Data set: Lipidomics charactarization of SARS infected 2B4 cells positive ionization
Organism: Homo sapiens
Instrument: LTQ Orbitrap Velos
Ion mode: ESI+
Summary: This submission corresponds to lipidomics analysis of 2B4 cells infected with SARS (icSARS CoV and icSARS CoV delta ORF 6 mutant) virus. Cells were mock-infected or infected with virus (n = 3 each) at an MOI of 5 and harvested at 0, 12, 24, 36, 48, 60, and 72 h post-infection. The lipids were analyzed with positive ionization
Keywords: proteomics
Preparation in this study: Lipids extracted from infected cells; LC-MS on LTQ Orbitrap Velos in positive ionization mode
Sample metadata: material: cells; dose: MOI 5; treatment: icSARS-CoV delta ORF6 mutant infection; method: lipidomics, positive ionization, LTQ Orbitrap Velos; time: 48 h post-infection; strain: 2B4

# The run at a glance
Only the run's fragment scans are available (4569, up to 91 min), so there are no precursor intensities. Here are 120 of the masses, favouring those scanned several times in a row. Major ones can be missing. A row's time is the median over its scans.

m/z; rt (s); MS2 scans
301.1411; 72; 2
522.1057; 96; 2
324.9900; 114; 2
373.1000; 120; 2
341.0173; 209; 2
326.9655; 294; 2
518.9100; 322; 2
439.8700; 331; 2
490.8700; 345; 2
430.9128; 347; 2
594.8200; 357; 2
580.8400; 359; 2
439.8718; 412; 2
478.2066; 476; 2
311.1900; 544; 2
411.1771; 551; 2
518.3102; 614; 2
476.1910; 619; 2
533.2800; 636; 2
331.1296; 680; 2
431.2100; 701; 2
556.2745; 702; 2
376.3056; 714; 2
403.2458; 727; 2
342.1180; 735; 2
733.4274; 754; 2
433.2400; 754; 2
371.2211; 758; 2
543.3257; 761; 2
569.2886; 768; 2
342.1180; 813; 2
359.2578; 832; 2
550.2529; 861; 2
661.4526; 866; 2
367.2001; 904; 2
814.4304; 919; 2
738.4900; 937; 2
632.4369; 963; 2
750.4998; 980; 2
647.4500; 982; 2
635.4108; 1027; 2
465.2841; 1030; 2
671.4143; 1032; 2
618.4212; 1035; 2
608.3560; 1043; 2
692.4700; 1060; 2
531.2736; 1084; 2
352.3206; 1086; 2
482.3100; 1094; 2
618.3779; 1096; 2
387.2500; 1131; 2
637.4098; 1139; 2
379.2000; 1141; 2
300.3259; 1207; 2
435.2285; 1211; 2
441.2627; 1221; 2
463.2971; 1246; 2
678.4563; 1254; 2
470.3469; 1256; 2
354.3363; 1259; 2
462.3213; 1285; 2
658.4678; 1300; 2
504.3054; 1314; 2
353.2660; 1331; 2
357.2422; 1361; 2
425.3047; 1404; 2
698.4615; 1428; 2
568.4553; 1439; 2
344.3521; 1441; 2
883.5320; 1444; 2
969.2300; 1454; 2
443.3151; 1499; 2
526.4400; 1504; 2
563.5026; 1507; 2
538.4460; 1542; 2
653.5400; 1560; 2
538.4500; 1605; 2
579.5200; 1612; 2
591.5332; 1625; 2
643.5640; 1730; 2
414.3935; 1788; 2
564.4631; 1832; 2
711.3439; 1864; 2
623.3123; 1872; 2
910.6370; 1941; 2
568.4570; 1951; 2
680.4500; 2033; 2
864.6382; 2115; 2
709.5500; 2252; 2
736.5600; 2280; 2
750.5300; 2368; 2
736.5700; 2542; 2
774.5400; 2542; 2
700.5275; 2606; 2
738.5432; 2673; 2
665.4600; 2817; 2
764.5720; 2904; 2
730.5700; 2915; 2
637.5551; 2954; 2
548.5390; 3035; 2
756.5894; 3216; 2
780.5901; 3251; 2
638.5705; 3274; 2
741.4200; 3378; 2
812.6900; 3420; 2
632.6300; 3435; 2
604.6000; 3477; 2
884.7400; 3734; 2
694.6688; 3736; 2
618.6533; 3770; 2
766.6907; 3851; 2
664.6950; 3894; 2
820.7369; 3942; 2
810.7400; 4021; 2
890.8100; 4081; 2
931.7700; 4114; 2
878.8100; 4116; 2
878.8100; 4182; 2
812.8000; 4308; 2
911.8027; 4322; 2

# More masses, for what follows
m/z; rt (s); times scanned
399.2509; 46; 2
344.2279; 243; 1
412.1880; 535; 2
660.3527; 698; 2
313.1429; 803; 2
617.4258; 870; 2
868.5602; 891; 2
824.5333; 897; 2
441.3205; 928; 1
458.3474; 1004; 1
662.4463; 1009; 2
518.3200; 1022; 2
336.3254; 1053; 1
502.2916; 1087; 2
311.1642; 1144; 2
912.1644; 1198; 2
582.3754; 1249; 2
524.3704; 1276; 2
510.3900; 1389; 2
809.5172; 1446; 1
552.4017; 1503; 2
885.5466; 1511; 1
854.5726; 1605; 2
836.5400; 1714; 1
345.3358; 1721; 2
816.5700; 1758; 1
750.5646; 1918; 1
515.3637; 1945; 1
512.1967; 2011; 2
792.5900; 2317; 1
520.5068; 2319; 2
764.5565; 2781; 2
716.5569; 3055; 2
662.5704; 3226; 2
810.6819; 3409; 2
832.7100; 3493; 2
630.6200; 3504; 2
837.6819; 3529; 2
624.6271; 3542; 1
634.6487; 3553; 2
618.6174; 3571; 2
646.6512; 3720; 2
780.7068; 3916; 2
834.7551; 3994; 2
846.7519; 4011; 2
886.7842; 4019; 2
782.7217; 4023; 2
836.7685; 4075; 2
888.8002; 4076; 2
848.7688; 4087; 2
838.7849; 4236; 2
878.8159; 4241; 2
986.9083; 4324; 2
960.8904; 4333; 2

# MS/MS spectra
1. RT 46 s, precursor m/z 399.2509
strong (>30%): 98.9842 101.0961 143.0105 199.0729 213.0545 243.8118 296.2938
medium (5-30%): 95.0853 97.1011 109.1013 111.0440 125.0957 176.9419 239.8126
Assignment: [M+H]+ of C18H39O7P; probably Tri(butoxyethyl)phosphate, CCCCOCCOP(=O)(OCCOCCCC)OCCOCCCC or a near isomer. Confidence 0.83. Likely class: Organic phosphoric acids and derivatives.
Possible structures for C18H39O7P [M+H]+ (probability): 43% Tri(butoxyethyl)phosphate, CCCCOCCOP(=O)(OCCOCCCC)OCCOCCCC | 57% not listed
Fragment ions: 95.0853 = C7H11+ | 97.1011 = C7H13+ | 98.9842 = H4O4P+ | 101.0961 = C6H13O+ | 109.1013 = C8H13+ | 111.0440 = C6H7O2+ | 125.0957 = C8H13O+ | 143.0105 = C2H8O5P+ | 199.0729 = C6H16O5P+

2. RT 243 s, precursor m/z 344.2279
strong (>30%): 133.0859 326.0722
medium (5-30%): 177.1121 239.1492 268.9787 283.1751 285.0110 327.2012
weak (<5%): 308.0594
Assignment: [M+NH4]+ of C14H30O8: heptaethylene glycol, OCCOCCOCCOCCOCCOCCOCCO. Confidence 0.97. Likely class: Organooxygen compounds.
Possible structures for C14H30O8 [M+NH4]+ (probability): 97% heptaethylene glycol, OCCOCCOCCOCCOCCOCCOCCO | 3% not listed
Fragment ions: 133.0859 = C6H13O3+ from *CCOCCOCCO | 177.1121 = C8H17O4+ from *CCOCCOCCOCCO | 239.1492 = C10H23O6+ from *OCCOCCOCCOCCOCCO | 283.1751 = C12H27O7+ from *OCCOCCOCCOCCOCCOCCO | 327.2012 = C14H31O8+ (NH3 lost)

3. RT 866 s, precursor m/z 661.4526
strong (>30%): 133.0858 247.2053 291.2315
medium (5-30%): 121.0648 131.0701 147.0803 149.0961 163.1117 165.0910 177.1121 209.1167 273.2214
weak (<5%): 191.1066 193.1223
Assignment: Tentatively CCCCCCCCCc1ccc(OCCOCCOCCOCCOCCOCCOCCOCCOCCOCCO)cc1 or a related isomer (C35H64O11, [M+H]+). Confidence 0.52.
Possible structures for C35H64O11 [M+H]+ (probability): 41% CCCCCCCCCc1ccc(OCCOCCOCCOCCOCCOCCOCCOCCOCCOCCO)cc1 | 4% CCCCCCCCCc1ccccc1OCCOCCOCCOCCOCCOCCOCCOCCOCCOCCO | 55% not listed
Fragment ions: 121.0648 = C8H9O+ | 131.0701 = C6H11O3+ | 133.0858 = C6H13O3+ | 147.0803 = C10H11O+ | 149.0961 = C10H13O+ | 163.1117 = C11H15O+ | 165.0910 = C10H13O2+ | 177.1121 = C8H17O4+ | 191.1066 = C12H15O2+ | 193.1223 = C12H17O2+ | 209.1167 = C12H17O3+ | 247.2053 = C17H27O+ | 273.2214 = C19H29O+ | 291.2315 = C19H31O2+

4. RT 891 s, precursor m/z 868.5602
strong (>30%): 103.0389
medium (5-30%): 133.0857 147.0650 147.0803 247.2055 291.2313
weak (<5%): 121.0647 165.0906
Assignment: Likely CCCCCCCCCc1ccc(OCCOCCOCCOCCOCCOCCOCCOCCOCCOCCOCCOCCOCCOCC(=O)O)cc1 (C43H78O16, [M+NH4]+). Confidence 0.75.
Possible structures for C43H78O16 [M+NH4]+ (probability): 75% CCCCCCCCCc1ccc(OCCOCCOCCOCCOCCOCCOCCOCCOCCOCCOCCOCCOCCOCC(=O)O)cc1 | 5% CCC(C)CCC(CC)c1ccc(OCCOCCOCCOCCOCCOCCOCCOCCOCCOCCOCCOCCOCCOCC(=O)O)cc1 | 20% not listed
Fragment ions: 103.0389 = C4H7O3+ from *CCOCC(=O)O | 121.0647 = C8H9O+ | 133.0857 = C6H13O3+ | 147.0650 = C6H11O4+ from *CCOCCOCC(=O)O | 147.0803 = C10H11O+ | 165.0906 = C10H13O2+ | 247.2055 = C17H27O+ from *CCOc1ccc(CCCCCCCCC)cc1 | 291.2313 = C19H31O2+ from *CCOCCOc1ccc(CCCCCCCCC)cc1

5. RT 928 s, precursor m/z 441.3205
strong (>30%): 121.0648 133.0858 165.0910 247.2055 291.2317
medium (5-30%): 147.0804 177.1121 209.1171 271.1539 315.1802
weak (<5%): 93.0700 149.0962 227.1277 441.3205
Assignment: Tentatively CCCCCCCCCc1ccc(OCCOCCOCCOCCOCCO)cc1 or a related isomer (C25H44O6, [M+H]+). Confidence 0.52. Likely class: Phenol ethers.
Possible structures for C25H44O6 [M+H]+ (probability): 12% CCCCCCCCCc1ccc(OCCOCCOCCOCCOCCO)cc1 | 9% CCCCCCC(C)(C)c1ccc(OCCOCCOCCOCCOCCO)cc1 | 4% CCC(C)CCC(CC)c1ccc(OCCOCCOCCOCCOCCO)cc1 | 75% not listed
Fragment ions: 93.0700 = C7H9+ | 121.0648 = C8H9O+ | 147.0804 = C10H11O+ | 149.0962 = C10H13O+ | 165.0910 = C10H13O2+ | 209.1171 = C12H17O3+ | 227.1277 = C12H19O4+ | 247.2055 = C17H27O+ (C8H18O5 lost) | 271.1539 = C14H23O5+ (C11H22O lost) | 291.2317 = C19H31O2+ (C6H14O4 lost) | 315.1802 = C16H27O6+ (C9H18 lost) | 441.3205 = C25H45O6+ (precursor)

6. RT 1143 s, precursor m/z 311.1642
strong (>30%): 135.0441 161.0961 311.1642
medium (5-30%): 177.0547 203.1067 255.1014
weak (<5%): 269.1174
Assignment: Level 2: Avobenzone | C20H22O3 | [M+H]+ | C(=O)(CC(=O)c1ccc(OC)cc1)c1ccc(C(C)(C)C)cc1. Belongs to Linear 1,3-diarylpropanoids.
Fragment ions: 135.0441 = C8H7O2+ methylenedioxybenzyl or methoxybenzoyl | 161.0961 = C11H13O+ from *C(=O)c1ccc(C(C)(C)C)cc1 | 177.0547 = C10H9O3+ from *C(=O)CC(=O)c1ccc(OC)cc1 | 203.1067 = C13H15O2+ from *C(=O)CC(=O)c1ccc(C(C)(C)C)cc1 | 255.1014 = C16H15O3+ from *c1ccc(C(=O)CC(=O)c2ccc(OC)cc2)cc1 | 311.1642 = C20H23O3+ (precursor)

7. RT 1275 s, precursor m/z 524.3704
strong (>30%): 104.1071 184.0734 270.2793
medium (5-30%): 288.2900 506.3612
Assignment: LPC 18:0, C26H54NO7P, [M+H]+; lysophosphatidylcholine by its class-specific fragments.
Fragment ions: 104.1071 = C5H14NO+ | 184.0734 = C5H15NO4P+ | 270.2793 = C17H36NO+ | 288.2900 = C17H38NO2+ | 506.3612 = C26H53NO6P+ (H2O lost)

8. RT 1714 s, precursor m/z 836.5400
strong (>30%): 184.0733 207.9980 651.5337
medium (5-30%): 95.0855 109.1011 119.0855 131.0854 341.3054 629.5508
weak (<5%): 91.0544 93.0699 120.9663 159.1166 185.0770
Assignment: phosphatidylserine; PS 40:6; C46H78NO10P; [M+H]+.
Fragment ions: 91.0544 = C7H7+ | 93.0699 = C7H9+ | 95.0855 = C7H11+ | 109.1011 = C8H13+ | 119.0855 = C9H11+ | 131.0854 = C10H11+ | 159.1166 = C12H15+ | 341.3054 = C21H41O3+ | 629.5508 = C41H73O4+

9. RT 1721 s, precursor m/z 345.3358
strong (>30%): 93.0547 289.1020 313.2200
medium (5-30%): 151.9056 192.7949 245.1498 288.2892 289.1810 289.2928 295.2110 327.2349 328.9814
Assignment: Tentatively the lipid MG O-18:0 (C21H44O3, [M+H]+).

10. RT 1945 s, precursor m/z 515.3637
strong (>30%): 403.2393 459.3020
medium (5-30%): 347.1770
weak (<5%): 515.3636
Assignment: Tentatively Irgafos 38, CCOP(Oc1c(C)cc(C(C)(C)C)cc1C(C)(C)C)Oc1c(C)cc(C(C)(C)C)cc1C(C)(C)C or a related isomer (C32H51O3P, [M+H]+). Confidence 0.52. Likely class: Benzene and substituted derivatives.
Possible structures for C32H51O3P [M+H]+ (probability): 21% Irgafos 38, CCOP(Oc1c(C)cc(C(C)(C)C)cc1C(C)(C)C)Oc1c(C)cc(C(C)(C)C)cc1C(C)(C)C | 7% CCCCOP(Oc1ccc(C(C)(C)C)cc1C(C)(C)C)Oc1ccc(C(C)(C)C)cc1C(C)(C)C (in silico) | 7% tert-butyl bis(2,4-ditert-butylphenyl) phosphite, CC(C)(C)OP(Oc1ccc(C(C)(C)C)cc1C(C)(C)C)Oc1ccc(C(C)(C)C)cc1C(C)(C)C | 65% not listed
Fragment ions: 347.1770 = C20H28O3P+ (C12H24 lost) | 403.2393 = C24H36O3P+ (C8H16 lost) | 459.3020 = C28H44O3P+ (C4H8 lost) | 515.3636 = C32H52O3P+ (precursor)

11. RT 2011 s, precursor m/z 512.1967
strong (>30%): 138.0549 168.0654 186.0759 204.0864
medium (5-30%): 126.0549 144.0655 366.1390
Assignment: Tentatively globo-H, CC(=O)NC1C(O)OC(CO)C(O)C1OC1OC(CO)C(O)C(O)C1OC1OC(C)C(O)C(O)C1O or a related isomer (C20H35NO15, [M+H-H2O]+). Confidence 0.52. Likely class: Organooxygen compounds.
Possible structures for C20H35NO15 [M+H-H2O]+ (probability): 27% globo-H, CC(=O)NC1C(O)OC(CO)C(O)C1OC1OC(CO)C(O)C(O)C1OC1OC(C)C(O)C(O)C1O | 8% Glycan Le-X Trisaccharide, CC(=O)NC1C(O)OC(CO)C(OC2OC(CO)C(O)C(O)C2O)C1OC1OC(C)C(O)C(O)C1O | 6% Glycan Le-A Trisaccharide, CC(=O)NC1C(O)OC(CO)C(OC2OC(C)C(O)C(O)C2O)C1OC1OC(CO)C(O)C(O)C1O | 59% not listed
Fragment ions: 126.0549 = C6H8NO2+ | 138.0549 = C7H8NO2+ | 144.0655 = C6H10NO3+ | 168.0654 = C8H10NO3+ | 186.0759 = C8H12NO4+ | 204.0864 = C8H14NO5+ | 366.1390 = C14H24NO10+ (C6H10O4 lost)

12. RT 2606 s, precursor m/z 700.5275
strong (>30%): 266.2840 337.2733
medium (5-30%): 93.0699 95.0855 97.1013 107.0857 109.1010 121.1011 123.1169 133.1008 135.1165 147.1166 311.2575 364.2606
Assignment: [M+H]+ of PE O-34:3, C39H74NO7P; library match, given at the level the spectrum supports. (ether phosphatidylethanolamine).
Fragment ions: 93.0699 = C7H9+ | 95.0855 = C7H11+ | 97.1013 = C7H13+ | 107.0857 = C8H11+ | 109.1010 = C8H13+ | 121.1011 = C9H13+ | 123.1169 = C9H15+ | 133.1008 = C10H13+ | 135.1165 = C10H15+ | 147.1166 = C11H15+ | 266.2840 = C18H36N+ | 337.2733 = C21H37O3+ | 364.2606 = C18H39NO4P+

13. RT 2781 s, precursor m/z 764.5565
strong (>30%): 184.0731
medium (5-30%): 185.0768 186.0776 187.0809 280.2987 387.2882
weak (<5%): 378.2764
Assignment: [M+H]+ of PC O-36:6, C44H78NO7P (rule-based lipid annotation).
Fragment ions: 184.0731 = C5H15NO4P+ | 280.2987 = C19H38N+ | 378.2764 = C19H41NO4P+ | 387.2882 = C25H39O3+

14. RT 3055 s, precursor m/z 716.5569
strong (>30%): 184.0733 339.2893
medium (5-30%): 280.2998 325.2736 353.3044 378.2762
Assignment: Level 3: PC O-32:2 | C40H78NO7P | [M+H]+.
Fragment ions: 184.0733 = C5H15NO4P+ | 280.2998 = C19H38N+ | 325.2736 = C20H37O3+ | 339.2893 = C21H39O3+ | 353.3044 = C22H41O3+ | 378.2762 = C19H41NO4P+

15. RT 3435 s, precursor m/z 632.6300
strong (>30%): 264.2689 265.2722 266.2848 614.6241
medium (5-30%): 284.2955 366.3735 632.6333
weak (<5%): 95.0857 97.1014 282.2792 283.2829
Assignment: The fragments point to ceramide: Cer 18:1;O2/24:0, C42H83NO3, [M+H-H2O]+.
Fragment ions: 95.0857 = C7H11+ | 97.1014 = C7H13+ | 264.2689 = C18H34N+ | 266.2848 = C18H36N+ | 282.2792 = C18H36NO+ | 284.2955 = C18H38NO+ | 366.3735 = C24H48NO+ | 614.6241 = C42H80NO+ (H2O lost) | 632.6333 = C42H82NO2+ (precursor)

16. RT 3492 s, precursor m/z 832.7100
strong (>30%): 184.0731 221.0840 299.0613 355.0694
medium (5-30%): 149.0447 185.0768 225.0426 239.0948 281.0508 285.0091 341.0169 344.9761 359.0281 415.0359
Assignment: Level 3: PC O-40:0 | C48H98NO7P | [M+H]+.
Fragment ions: 184.0731 = C5H15NO4P+

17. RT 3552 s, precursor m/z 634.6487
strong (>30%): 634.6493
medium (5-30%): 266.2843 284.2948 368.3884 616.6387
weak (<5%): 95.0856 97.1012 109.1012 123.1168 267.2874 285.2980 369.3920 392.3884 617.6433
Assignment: Lipid Cer 42:0;O2 (C42H85NO3, [M+H-H2O]+); chains and positions are not fixed. Confidence 0.91.
Fragment ions: 95.0856 = C7H11+ | 97.1012 = C7H13+ | 109.1012 = C8H13+ | 123.1168 = C9H15+ | 266.2843 = C18H36N+ | 284.2948 = C18H38NO+ | 368.3884 = C24H50NO+ | 392.3884 = C26H50NO+ | 616.6387 = C42H82NO+ (H2O lost) | 634.6493 = C42H84NO2+ (precursor)

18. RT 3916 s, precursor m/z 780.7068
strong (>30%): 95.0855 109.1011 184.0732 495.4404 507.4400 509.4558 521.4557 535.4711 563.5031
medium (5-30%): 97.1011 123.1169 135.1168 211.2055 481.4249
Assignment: triacylglycerol; TG 45:1; C48H90O6; [M+NH4]+.
Fragment ions: 95.0855 = C7H11+ | 97.1011 = C7H13+ | 109.1011 = C8H13+ | 123.1169 = C9H15+ | 135.1168 = C10H15+ | 211.2055 = C14H27O+ | 481.4249 = C30H57O4+ | 495.4404 = C31H59O4+ | 507.4400 = C32H59O4+ | 509.4558 = C32H61O4+ | 521.4557 = C33H61O4+ | 535.4711 = C34H63O4+ | 563.5031 = C36H67O4+

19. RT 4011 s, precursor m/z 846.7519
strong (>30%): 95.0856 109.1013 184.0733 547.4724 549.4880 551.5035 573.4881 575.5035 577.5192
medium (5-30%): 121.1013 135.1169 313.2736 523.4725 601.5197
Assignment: triacylglycerol; TG 50:3; C53H96O6; [M+NH4]+.
Fragment ions: 95.0856 = C7H11+ | 109.1013 = C8H13+ | 121.1013 = C9H13+ | 135.1169 = C10H15+ | 313.2736 = C19H37O3+ | 523.4725 = C33H63O4+ | 547.4724 = C35H63O4+ | 549.4880 = C35H65O4+ | 551.5035 = C35H67O4+ | 573.4881 = C37H65O4+ | 575.5035 = C37H67O4+ | 577.5192 = C37H69O4+ | 601.5197 = C39H69O4+

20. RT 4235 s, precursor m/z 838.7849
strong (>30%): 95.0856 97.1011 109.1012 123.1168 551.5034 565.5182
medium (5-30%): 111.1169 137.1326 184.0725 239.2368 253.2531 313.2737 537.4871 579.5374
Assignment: Level 3: TG 49:0 | C52H100O6 | [M+NH4]+.
Fragment ions: 95.0856 = C7H11+ | 97.1011 = C7H13+ | 109.1012 = C8H13+ | 111.1169 = C8H15+ | 123.1168 = C9H15+ | 137.1326 = C10H17+ | 239.2368 = C16H31O+ | 253.2531 = C17H33O+ | 313.2737 = C19H37O3+ | 537.4871 = C34H65O4+ | 551.5034 = C35H67O4+ | 565.5182 = C36H69O4+ | 579.5374 = C37H71O4+

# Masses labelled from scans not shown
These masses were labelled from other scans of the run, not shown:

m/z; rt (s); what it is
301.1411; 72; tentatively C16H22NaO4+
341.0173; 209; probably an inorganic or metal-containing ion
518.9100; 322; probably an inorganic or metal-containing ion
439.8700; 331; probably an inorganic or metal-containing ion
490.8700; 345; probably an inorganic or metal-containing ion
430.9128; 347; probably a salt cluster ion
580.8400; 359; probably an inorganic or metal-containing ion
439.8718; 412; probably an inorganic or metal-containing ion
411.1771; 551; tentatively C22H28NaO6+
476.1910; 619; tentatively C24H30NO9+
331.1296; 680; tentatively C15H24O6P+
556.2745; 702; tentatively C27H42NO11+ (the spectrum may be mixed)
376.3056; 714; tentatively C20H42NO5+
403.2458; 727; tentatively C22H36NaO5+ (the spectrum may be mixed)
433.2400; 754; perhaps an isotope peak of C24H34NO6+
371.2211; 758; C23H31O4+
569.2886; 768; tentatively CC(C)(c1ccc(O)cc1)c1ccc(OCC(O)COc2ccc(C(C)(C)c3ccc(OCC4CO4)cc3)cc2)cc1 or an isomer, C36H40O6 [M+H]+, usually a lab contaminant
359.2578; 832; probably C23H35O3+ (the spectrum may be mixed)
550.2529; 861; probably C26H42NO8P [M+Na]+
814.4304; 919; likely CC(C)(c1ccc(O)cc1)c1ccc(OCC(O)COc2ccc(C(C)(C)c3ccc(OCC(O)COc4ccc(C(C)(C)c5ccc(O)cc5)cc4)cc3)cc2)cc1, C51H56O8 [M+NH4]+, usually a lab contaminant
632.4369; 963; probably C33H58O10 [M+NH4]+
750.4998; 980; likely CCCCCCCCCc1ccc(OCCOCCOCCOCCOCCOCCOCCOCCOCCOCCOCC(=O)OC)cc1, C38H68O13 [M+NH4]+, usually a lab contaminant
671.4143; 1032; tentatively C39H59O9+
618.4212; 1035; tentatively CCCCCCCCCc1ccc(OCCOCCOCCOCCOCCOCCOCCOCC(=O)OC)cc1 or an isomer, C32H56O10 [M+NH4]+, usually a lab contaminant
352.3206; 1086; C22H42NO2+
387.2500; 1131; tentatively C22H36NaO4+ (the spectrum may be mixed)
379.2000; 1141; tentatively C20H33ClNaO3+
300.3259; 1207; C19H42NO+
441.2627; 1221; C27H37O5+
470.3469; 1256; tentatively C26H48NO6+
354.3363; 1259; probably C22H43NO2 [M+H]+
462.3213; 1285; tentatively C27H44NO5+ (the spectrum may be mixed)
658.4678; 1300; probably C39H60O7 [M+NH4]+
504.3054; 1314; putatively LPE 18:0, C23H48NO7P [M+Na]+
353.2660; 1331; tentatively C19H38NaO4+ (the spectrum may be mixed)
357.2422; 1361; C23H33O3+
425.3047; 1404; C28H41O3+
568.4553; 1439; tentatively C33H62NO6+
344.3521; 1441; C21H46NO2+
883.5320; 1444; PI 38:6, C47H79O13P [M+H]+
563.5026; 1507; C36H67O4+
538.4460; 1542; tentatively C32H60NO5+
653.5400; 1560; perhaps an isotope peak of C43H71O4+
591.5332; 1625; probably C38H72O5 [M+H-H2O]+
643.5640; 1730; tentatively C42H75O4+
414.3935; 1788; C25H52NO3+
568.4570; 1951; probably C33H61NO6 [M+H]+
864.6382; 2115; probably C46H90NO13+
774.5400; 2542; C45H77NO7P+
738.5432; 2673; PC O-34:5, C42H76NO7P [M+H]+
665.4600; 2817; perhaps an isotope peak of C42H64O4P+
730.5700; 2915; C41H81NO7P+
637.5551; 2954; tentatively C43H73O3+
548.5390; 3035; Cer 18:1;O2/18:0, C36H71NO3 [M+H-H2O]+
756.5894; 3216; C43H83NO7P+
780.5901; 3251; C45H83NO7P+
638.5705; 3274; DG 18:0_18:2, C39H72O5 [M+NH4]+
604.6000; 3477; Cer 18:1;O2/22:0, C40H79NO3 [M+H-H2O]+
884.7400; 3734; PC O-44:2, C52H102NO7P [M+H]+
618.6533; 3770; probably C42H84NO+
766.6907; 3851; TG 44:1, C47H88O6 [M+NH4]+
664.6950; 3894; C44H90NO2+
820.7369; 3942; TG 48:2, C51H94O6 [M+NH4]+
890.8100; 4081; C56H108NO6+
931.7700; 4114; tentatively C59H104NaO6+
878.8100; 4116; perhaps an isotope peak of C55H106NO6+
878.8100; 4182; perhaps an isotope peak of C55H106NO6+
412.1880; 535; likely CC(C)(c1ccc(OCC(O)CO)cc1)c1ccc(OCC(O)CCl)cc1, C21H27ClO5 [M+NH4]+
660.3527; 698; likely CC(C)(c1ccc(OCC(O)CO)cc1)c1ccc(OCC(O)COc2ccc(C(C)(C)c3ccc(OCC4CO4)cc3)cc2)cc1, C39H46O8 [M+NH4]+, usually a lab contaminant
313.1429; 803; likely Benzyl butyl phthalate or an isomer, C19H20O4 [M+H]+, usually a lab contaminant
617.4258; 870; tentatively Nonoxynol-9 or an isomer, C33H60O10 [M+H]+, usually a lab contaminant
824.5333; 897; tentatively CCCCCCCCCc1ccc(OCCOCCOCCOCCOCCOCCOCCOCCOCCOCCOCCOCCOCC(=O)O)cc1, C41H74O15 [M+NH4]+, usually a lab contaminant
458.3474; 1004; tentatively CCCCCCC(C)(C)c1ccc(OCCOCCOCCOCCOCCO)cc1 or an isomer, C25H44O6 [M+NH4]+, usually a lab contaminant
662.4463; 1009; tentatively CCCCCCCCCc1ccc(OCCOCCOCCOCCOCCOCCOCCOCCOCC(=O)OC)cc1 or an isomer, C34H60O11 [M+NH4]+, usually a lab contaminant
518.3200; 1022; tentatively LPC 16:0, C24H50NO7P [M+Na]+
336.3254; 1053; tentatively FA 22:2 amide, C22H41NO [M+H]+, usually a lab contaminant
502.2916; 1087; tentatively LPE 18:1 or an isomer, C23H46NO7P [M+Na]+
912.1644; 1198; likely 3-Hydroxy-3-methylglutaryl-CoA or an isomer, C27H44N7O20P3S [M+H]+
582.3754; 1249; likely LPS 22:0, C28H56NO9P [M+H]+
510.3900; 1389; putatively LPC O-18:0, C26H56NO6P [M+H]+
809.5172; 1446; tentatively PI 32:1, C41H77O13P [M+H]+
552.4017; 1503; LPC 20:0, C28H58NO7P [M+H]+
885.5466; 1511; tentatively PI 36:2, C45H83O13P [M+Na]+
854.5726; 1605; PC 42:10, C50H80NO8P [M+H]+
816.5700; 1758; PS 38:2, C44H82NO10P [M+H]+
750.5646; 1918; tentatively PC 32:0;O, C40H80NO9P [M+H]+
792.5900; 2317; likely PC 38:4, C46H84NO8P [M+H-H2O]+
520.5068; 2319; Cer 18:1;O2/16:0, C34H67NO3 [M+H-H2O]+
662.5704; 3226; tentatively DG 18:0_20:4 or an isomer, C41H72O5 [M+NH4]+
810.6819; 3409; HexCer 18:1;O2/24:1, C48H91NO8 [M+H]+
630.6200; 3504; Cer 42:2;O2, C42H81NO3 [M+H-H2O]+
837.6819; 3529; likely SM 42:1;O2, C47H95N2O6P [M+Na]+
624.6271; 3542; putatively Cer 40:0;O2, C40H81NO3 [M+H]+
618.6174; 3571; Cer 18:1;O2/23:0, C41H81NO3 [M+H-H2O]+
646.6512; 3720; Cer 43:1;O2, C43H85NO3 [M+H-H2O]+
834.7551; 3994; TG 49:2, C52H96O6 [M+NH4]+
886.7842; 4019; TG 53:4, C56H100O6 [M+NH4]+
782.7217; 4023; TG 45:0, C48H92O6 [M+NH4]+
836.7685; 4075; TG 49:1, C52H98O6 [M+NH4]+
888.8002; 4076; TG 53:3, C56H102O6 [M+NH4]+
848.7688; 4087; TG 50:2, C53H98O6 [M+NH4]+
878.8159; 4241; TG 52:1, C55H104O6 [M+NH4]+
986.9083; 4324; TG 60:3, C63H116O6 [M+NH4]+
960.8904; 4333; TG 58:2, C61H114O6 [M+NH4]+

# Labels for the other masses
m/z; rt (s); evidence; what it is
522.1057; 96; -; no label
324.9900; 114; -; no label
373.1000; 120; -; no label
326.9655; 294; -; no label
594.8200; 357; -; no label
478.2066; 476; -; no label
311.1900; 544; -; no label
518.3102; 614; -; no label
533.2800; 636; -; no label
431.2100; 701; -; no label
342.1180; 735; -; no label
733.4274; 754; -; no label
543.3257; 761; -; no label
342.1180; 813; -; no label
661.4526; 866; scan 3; tentatively CCCCCCCCCc1ccc(OCCOCCOCCOCCOCCOCCOCCOCCOCCOCCO)cc1 or an isomer, C35H64O11 [M+H]+, usually a lab contaminant
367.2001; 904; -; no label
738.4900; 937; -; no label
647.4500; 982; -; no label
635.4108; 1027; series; probably an ethoxylated polymer, one of a series with steps of C2H4O
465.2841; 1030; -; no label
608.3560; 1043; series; probably an ethoxylated polymer, one of a series with steps of C2H4O
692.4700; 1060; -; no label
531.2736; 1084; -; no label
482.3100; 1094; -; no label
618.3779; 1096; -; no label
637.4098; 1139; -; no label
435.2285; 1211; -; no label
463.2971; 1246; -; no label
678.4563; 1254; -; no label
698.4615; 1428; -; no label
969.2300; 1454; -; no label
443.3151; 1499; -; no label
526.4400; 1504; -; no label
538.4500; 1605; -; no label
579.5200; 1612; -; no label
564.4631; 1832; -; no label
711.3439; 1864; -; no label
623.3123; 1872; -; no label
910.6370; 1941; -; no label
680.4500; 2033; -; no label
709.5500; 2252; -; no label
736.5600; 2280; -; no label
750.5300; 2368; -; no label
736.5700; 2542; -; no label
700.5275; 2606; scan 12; putatively PE O-34:3, C39H74NO7P [M+H]+
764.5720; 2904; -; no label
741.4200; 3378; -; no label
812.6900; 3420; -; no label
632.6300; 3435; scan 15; Cer 18:1;O2/24:0, C42H83NO3 [M+H-H2O]+
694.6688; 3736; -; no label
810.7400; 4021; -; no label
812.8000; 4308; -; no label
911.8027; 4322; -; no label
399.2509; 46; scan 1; likely Tri(butoxyethyl)phosphate or an isomer, C18H39O7P [M+H]+, usually a lab contaminant
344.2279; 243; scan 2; heptaethylene glycol, C14H30O8 [M+NH4]+, usually a lab contaminant
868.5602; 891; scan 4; likely CCCCCCCCCc1ccc(OCCOCCOCCOCCOCCOCCOCCOCCOCCOCCOCCOCCOCCOCC(=O)O)cc1, C43H78O16 [M+NH4]+, usually a lab contaminant
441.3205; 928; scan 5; tentatively CCCCCCCCCc1ccc(OCCOCCOCCOCCOCCO)cc1 or an isomer, C25H44O6 [M+H]+, usually a lab contaminant
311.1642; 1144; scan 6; putatively Avobenzone, C20H22O3 [M+H]+
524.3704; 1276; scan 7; LPC 18:0, C26H54NO7P [M+H]+
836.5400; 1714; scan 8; PS 40:6, C46H78NO10P [M+H]+
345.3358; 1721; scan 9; tentatively MG O-18:0, C21H44O3 [M+H]+
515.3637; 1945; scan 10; tentatively Irgafos 38 or an isomer, C32H51O3P [M+H]+, usually a lab contaminant
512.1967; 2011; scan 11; tentatively globo-H or an isomer, C20H35NO15 [M+H-H2O]+
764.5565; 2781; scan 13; PC O-36:6, C44H78NO7P [M+H]+
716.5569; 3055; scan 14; PC O-32:2, C40H78NO7P [M+H]+
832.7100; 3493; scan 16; PC O-40:0, C48H98NO7P [M+H]+
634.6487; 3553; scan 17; Cer 42:0;O2, C42H85NO3 [M+H-H2O]+
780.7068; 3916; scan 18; TG 45:1, C48H90O6 [M+NH4]+
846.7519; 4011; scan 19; TG 50:3, C53H96O6 [M+NH4]+
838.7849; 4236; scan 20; TG 49:0, C52H100O6 [M+NH4]+

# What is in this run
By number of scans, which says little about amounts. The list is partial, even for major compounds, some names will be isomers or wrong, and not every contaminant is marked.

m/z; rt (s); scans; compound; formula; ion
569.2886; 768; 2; tentatively CC(C)(c1ccc(O)cc1)c1ccc(OCC(O)COc2ccc(C(C)(C)c3ccc(OCC4CO4)cc3)cc2)cc1 or an isomer, usually a lab contaminant; C36H40O6; [M+H]+
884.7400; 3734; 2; PC O-44:2; C52H102NO7P; [M+H]+
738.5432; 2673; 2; PC O-34:5; C42H76NO7P; [M+H]+
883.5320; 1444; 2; PI 38:6; C47H79O13P; [M+H]+
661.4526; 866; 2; tentatively CCCCCCCCCc1ccc(OCCOCCOCCOCCOCCOCCOCCOCCOCCOCCO)cc1 or an isomer, usually a lab contaminant; C35H64O11; [M+H]+
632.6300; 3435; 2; Cer 18:1;O2/24:0; C42H83NO3; [M+H-H2O]+
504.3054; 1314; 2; putatively LPE 18:0; C23H48NO7P; [M+Na]+
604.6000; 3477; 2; Cer 18:1;O2/22:0; C40H79NO3; [M+H-H2O]+
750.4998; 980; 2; likely CCCCCCCCCc1ccc(OCCOCCOCCOCCOCCOCCOCCOCCOCCOCCOCC(=O)OC)cc1, usually a lab contaminant; C38H68O13; [M+NH4]+
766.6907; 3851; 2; TG 44:1; C47H88O6; [M+NH4]+
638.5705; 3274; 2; DG 18:0_18:2; C39H72O5; [M+NH4]+
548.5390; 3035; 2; Cer 18:1;O2/18:0; C36H71NO3; [M+H-H2O]+
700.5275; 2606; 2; putatively PE O-34:3; C39H74NO7P; [M+H]+
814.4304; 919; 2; likely CC(C)(c1ccc(O)cc1)c1ccc(OCC(O)COc2ccc(C(C)(C)c3ccc(OCC(O)COc4ccc(C(C)(C)c5ccc(O)cc5)cc4)cc3)cc2)cc1, usually a lab contaminant; C51H56O8; [M+NH4]+
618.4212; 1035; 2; tentatively CCCCCCCCCc1ccc(OCCOCCOCCOCCOCCOCCOCCOCC(=O)OC)cc1 or an isomer, usually a lab contaminant; C32H56O10; [M+NH4]+
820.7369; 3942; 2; TG 48:2; C51H94O6; [M+NH4]+
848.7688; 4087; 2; TG 50:2; C53H98O6; [M+NH4]+
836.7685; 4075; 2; TG 49:1; C52H98O6; [M+NH4]+
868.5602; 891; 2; likely CCCCCCCCCc1ccc(OCCOCCOCCOCCOCCOCCOCCOCCOCCOCCOCCOCCOCCOCC(=O)O)cc1, usually a lab contaminant; C43H78O16; [M+NH4]+
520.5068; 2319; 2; Cer 18:1;O2/16:0; C34H67NO3; [M+H-H2O]+
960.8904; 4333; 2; TG 58:2; C61H114O6; [M+NH4]+
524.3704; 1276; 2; LPC 18:0; C26H54NO7P; [M+H]+
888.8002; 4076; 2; TG 53:3; C56H102O6; [M+NH4]+
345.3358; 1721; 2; tentatively MG O-18:0; C21H44O3; [M+H]+
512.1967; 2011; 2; tentatively globo-H or an isomer; C20H35NO15; [M+H-H2O]+
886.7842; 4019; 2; TG 53:4; C56H100O6; [M+NH4]+
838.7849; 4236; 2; TG 49:0; C52H100O6; [M+NH4]+
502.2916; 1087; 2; tentatively LPE 18:1 or an isomer; C23H46NO7P; [M+Na]+
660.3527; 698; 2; likely CC(C)(c1ccc(OCC(O)CO)cc1)c1ccc(OCC(O)COc2ccc(C(C)(C)c3ccc(OCC4CO4)cc3)cc2)cc1, usually a lab contaminant; C39H46O8; [M+NH4]+
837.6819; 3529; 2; likely SM 42:1;O2; C47H95N2O6P; [M+Na]+
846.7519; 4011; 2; TG 50:3; C53H96O6; [M+NH4]+
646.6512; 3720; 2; Cer 43:1;O2; C43H85NO3; [M+H-H2O]+
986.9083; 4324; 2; TG 60:3; C63H116O6; [M+NH4]+
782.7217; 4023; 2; TG 45:0; C48H92O6; [M+NH4]+
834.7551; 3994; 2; TG 49:2; C52H96O6; [M+NH4]+
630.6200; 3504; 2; Cer 42:2;O2; C42H81NO3; [M+H-H2O]+
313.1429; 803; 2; likely Benzyl butyl phthalate or an isomer, usually a lab contaminant; C19H20O4; [M+H]+
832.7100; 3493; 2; PC O-40:0; C48H98NO7P; [M+H]+
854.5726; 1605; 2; PC 42:10; C50H80NO8P; [M+H]+
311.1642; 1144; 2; putatively Avobenzone; C20H22O3; [M+H]+
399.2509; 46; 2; likely Tri(butoxyethyl)phosphate or an isomer, usually a lab contaminant; C18H39O7P; [M+H]+
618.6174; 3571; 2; Cer 18:1;O2/23:0; C41H81NO3; [M+H-H2O]+
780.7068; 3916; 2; TG 45:1; C48H90O6; [M+NH4]+
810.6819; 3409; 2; HexCer 18:1;O2/24:1; C48H91NO8; [M+H]+
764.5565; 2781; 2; PC O-36:6; C44H78NO7P; [M+H]+
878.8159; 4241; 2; TG 52:1; C55H104O6; [M+NH4]+
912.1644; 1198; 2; likely 3-Hydroxy-3-methylglutaryl-CoA or an isomer; C27H44N7O20P3S; [M+H]+
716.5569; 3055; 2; PC O-32:2; C40H78NO7P; [M+H]+
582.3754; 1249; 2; likely LPS 22:0; C28H56NO9P; [M+H]+
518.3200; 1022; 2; tentatively LPC 16:0; C24H50NO7P; [M+Na]+
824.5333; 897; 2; tentatively CCCCCCCCCc1ccc(OCCOCCOCCOCCOCCOCCOCCOCCOCCOCCOCCOCCOCC(=O)O)cc1, usually a lab contaminant; C41H74O15; [M+NH4]+
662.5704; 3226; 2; tentatively DG 18:0_20:4 or an isomer; C41H72O5; [M+NH4]+
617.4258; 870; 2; tentatively Nonoxynol-9 or an isomer, usually a lab contaminant; C33H60O10; [M+H]+
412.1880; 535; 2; likely CC(C)(c1ccc(OCC(O)CO)cc1)c1ccc(OCC(O)CCl)cc1; C21H27ClO5; [M+NH4]+
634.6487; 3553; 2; Cer 42:0;O2; C42H85NO3; [M+H-H2O]+
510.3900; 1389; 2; putatively LPC O-18:0; C26H56NO6P; [M+H]+
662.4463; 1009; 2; tentatively CCCCCCCCCc1ccc(OCCOCCOCCOCCOCCOCCOCCOCCOCC(=O)OC)cc1 or an isomer, usually a lab contaminant; C34H60O11; [M+NH4]+
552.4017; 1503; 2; LPC 20:0; C28H58NO7P; [M+H]+
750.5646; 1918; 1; tentatively PC 32:0;O; C40H80NO9P; [M+H]+
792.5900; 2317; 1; likely PC 38:4; C46H84NO8P; [M+H-H2O]+
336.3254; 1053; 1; tentatively FA 22:2 amide, usually a lab contaminant; C22H41NO; [M+H]+
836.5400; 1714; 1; PS 40:6; C46H78NO10P; [M+H]+
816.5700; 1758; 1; PS 38:2; C44H82NO10P; [M+H]+
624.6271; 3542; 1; putatively Cer 40:0;O2; C40H81NO3; [M+H]+
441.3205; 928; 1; tentatively CCCCCCCCCc1ccc(OCCOCCOCCOCCOCCO)cc1 or an isomer, usually a lab contaminant; C25H44O6; [M+H]+
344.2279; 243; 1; heptaethylene glycol, usually a lab contaminant; C14H30O8; [M+NH4]+
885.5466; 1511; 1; tentatively PI 36:2; C45H83O13P; [M+Na]+
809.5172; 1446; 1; tentatively PI 32:1; C41H77O13P; [M+H]+
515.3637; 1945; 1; tentatively Irgafos 38 or an isomer, usually a lab contaminant; C32H51O3P; [M+H]+
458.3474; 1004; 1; tentatively CCCCCCC(C)(C)c1ccc(OCCOCCOCCOCCOCCO)cc1 or an isomer, usually a lab contaminant; C25H44O6; [M+NH4]+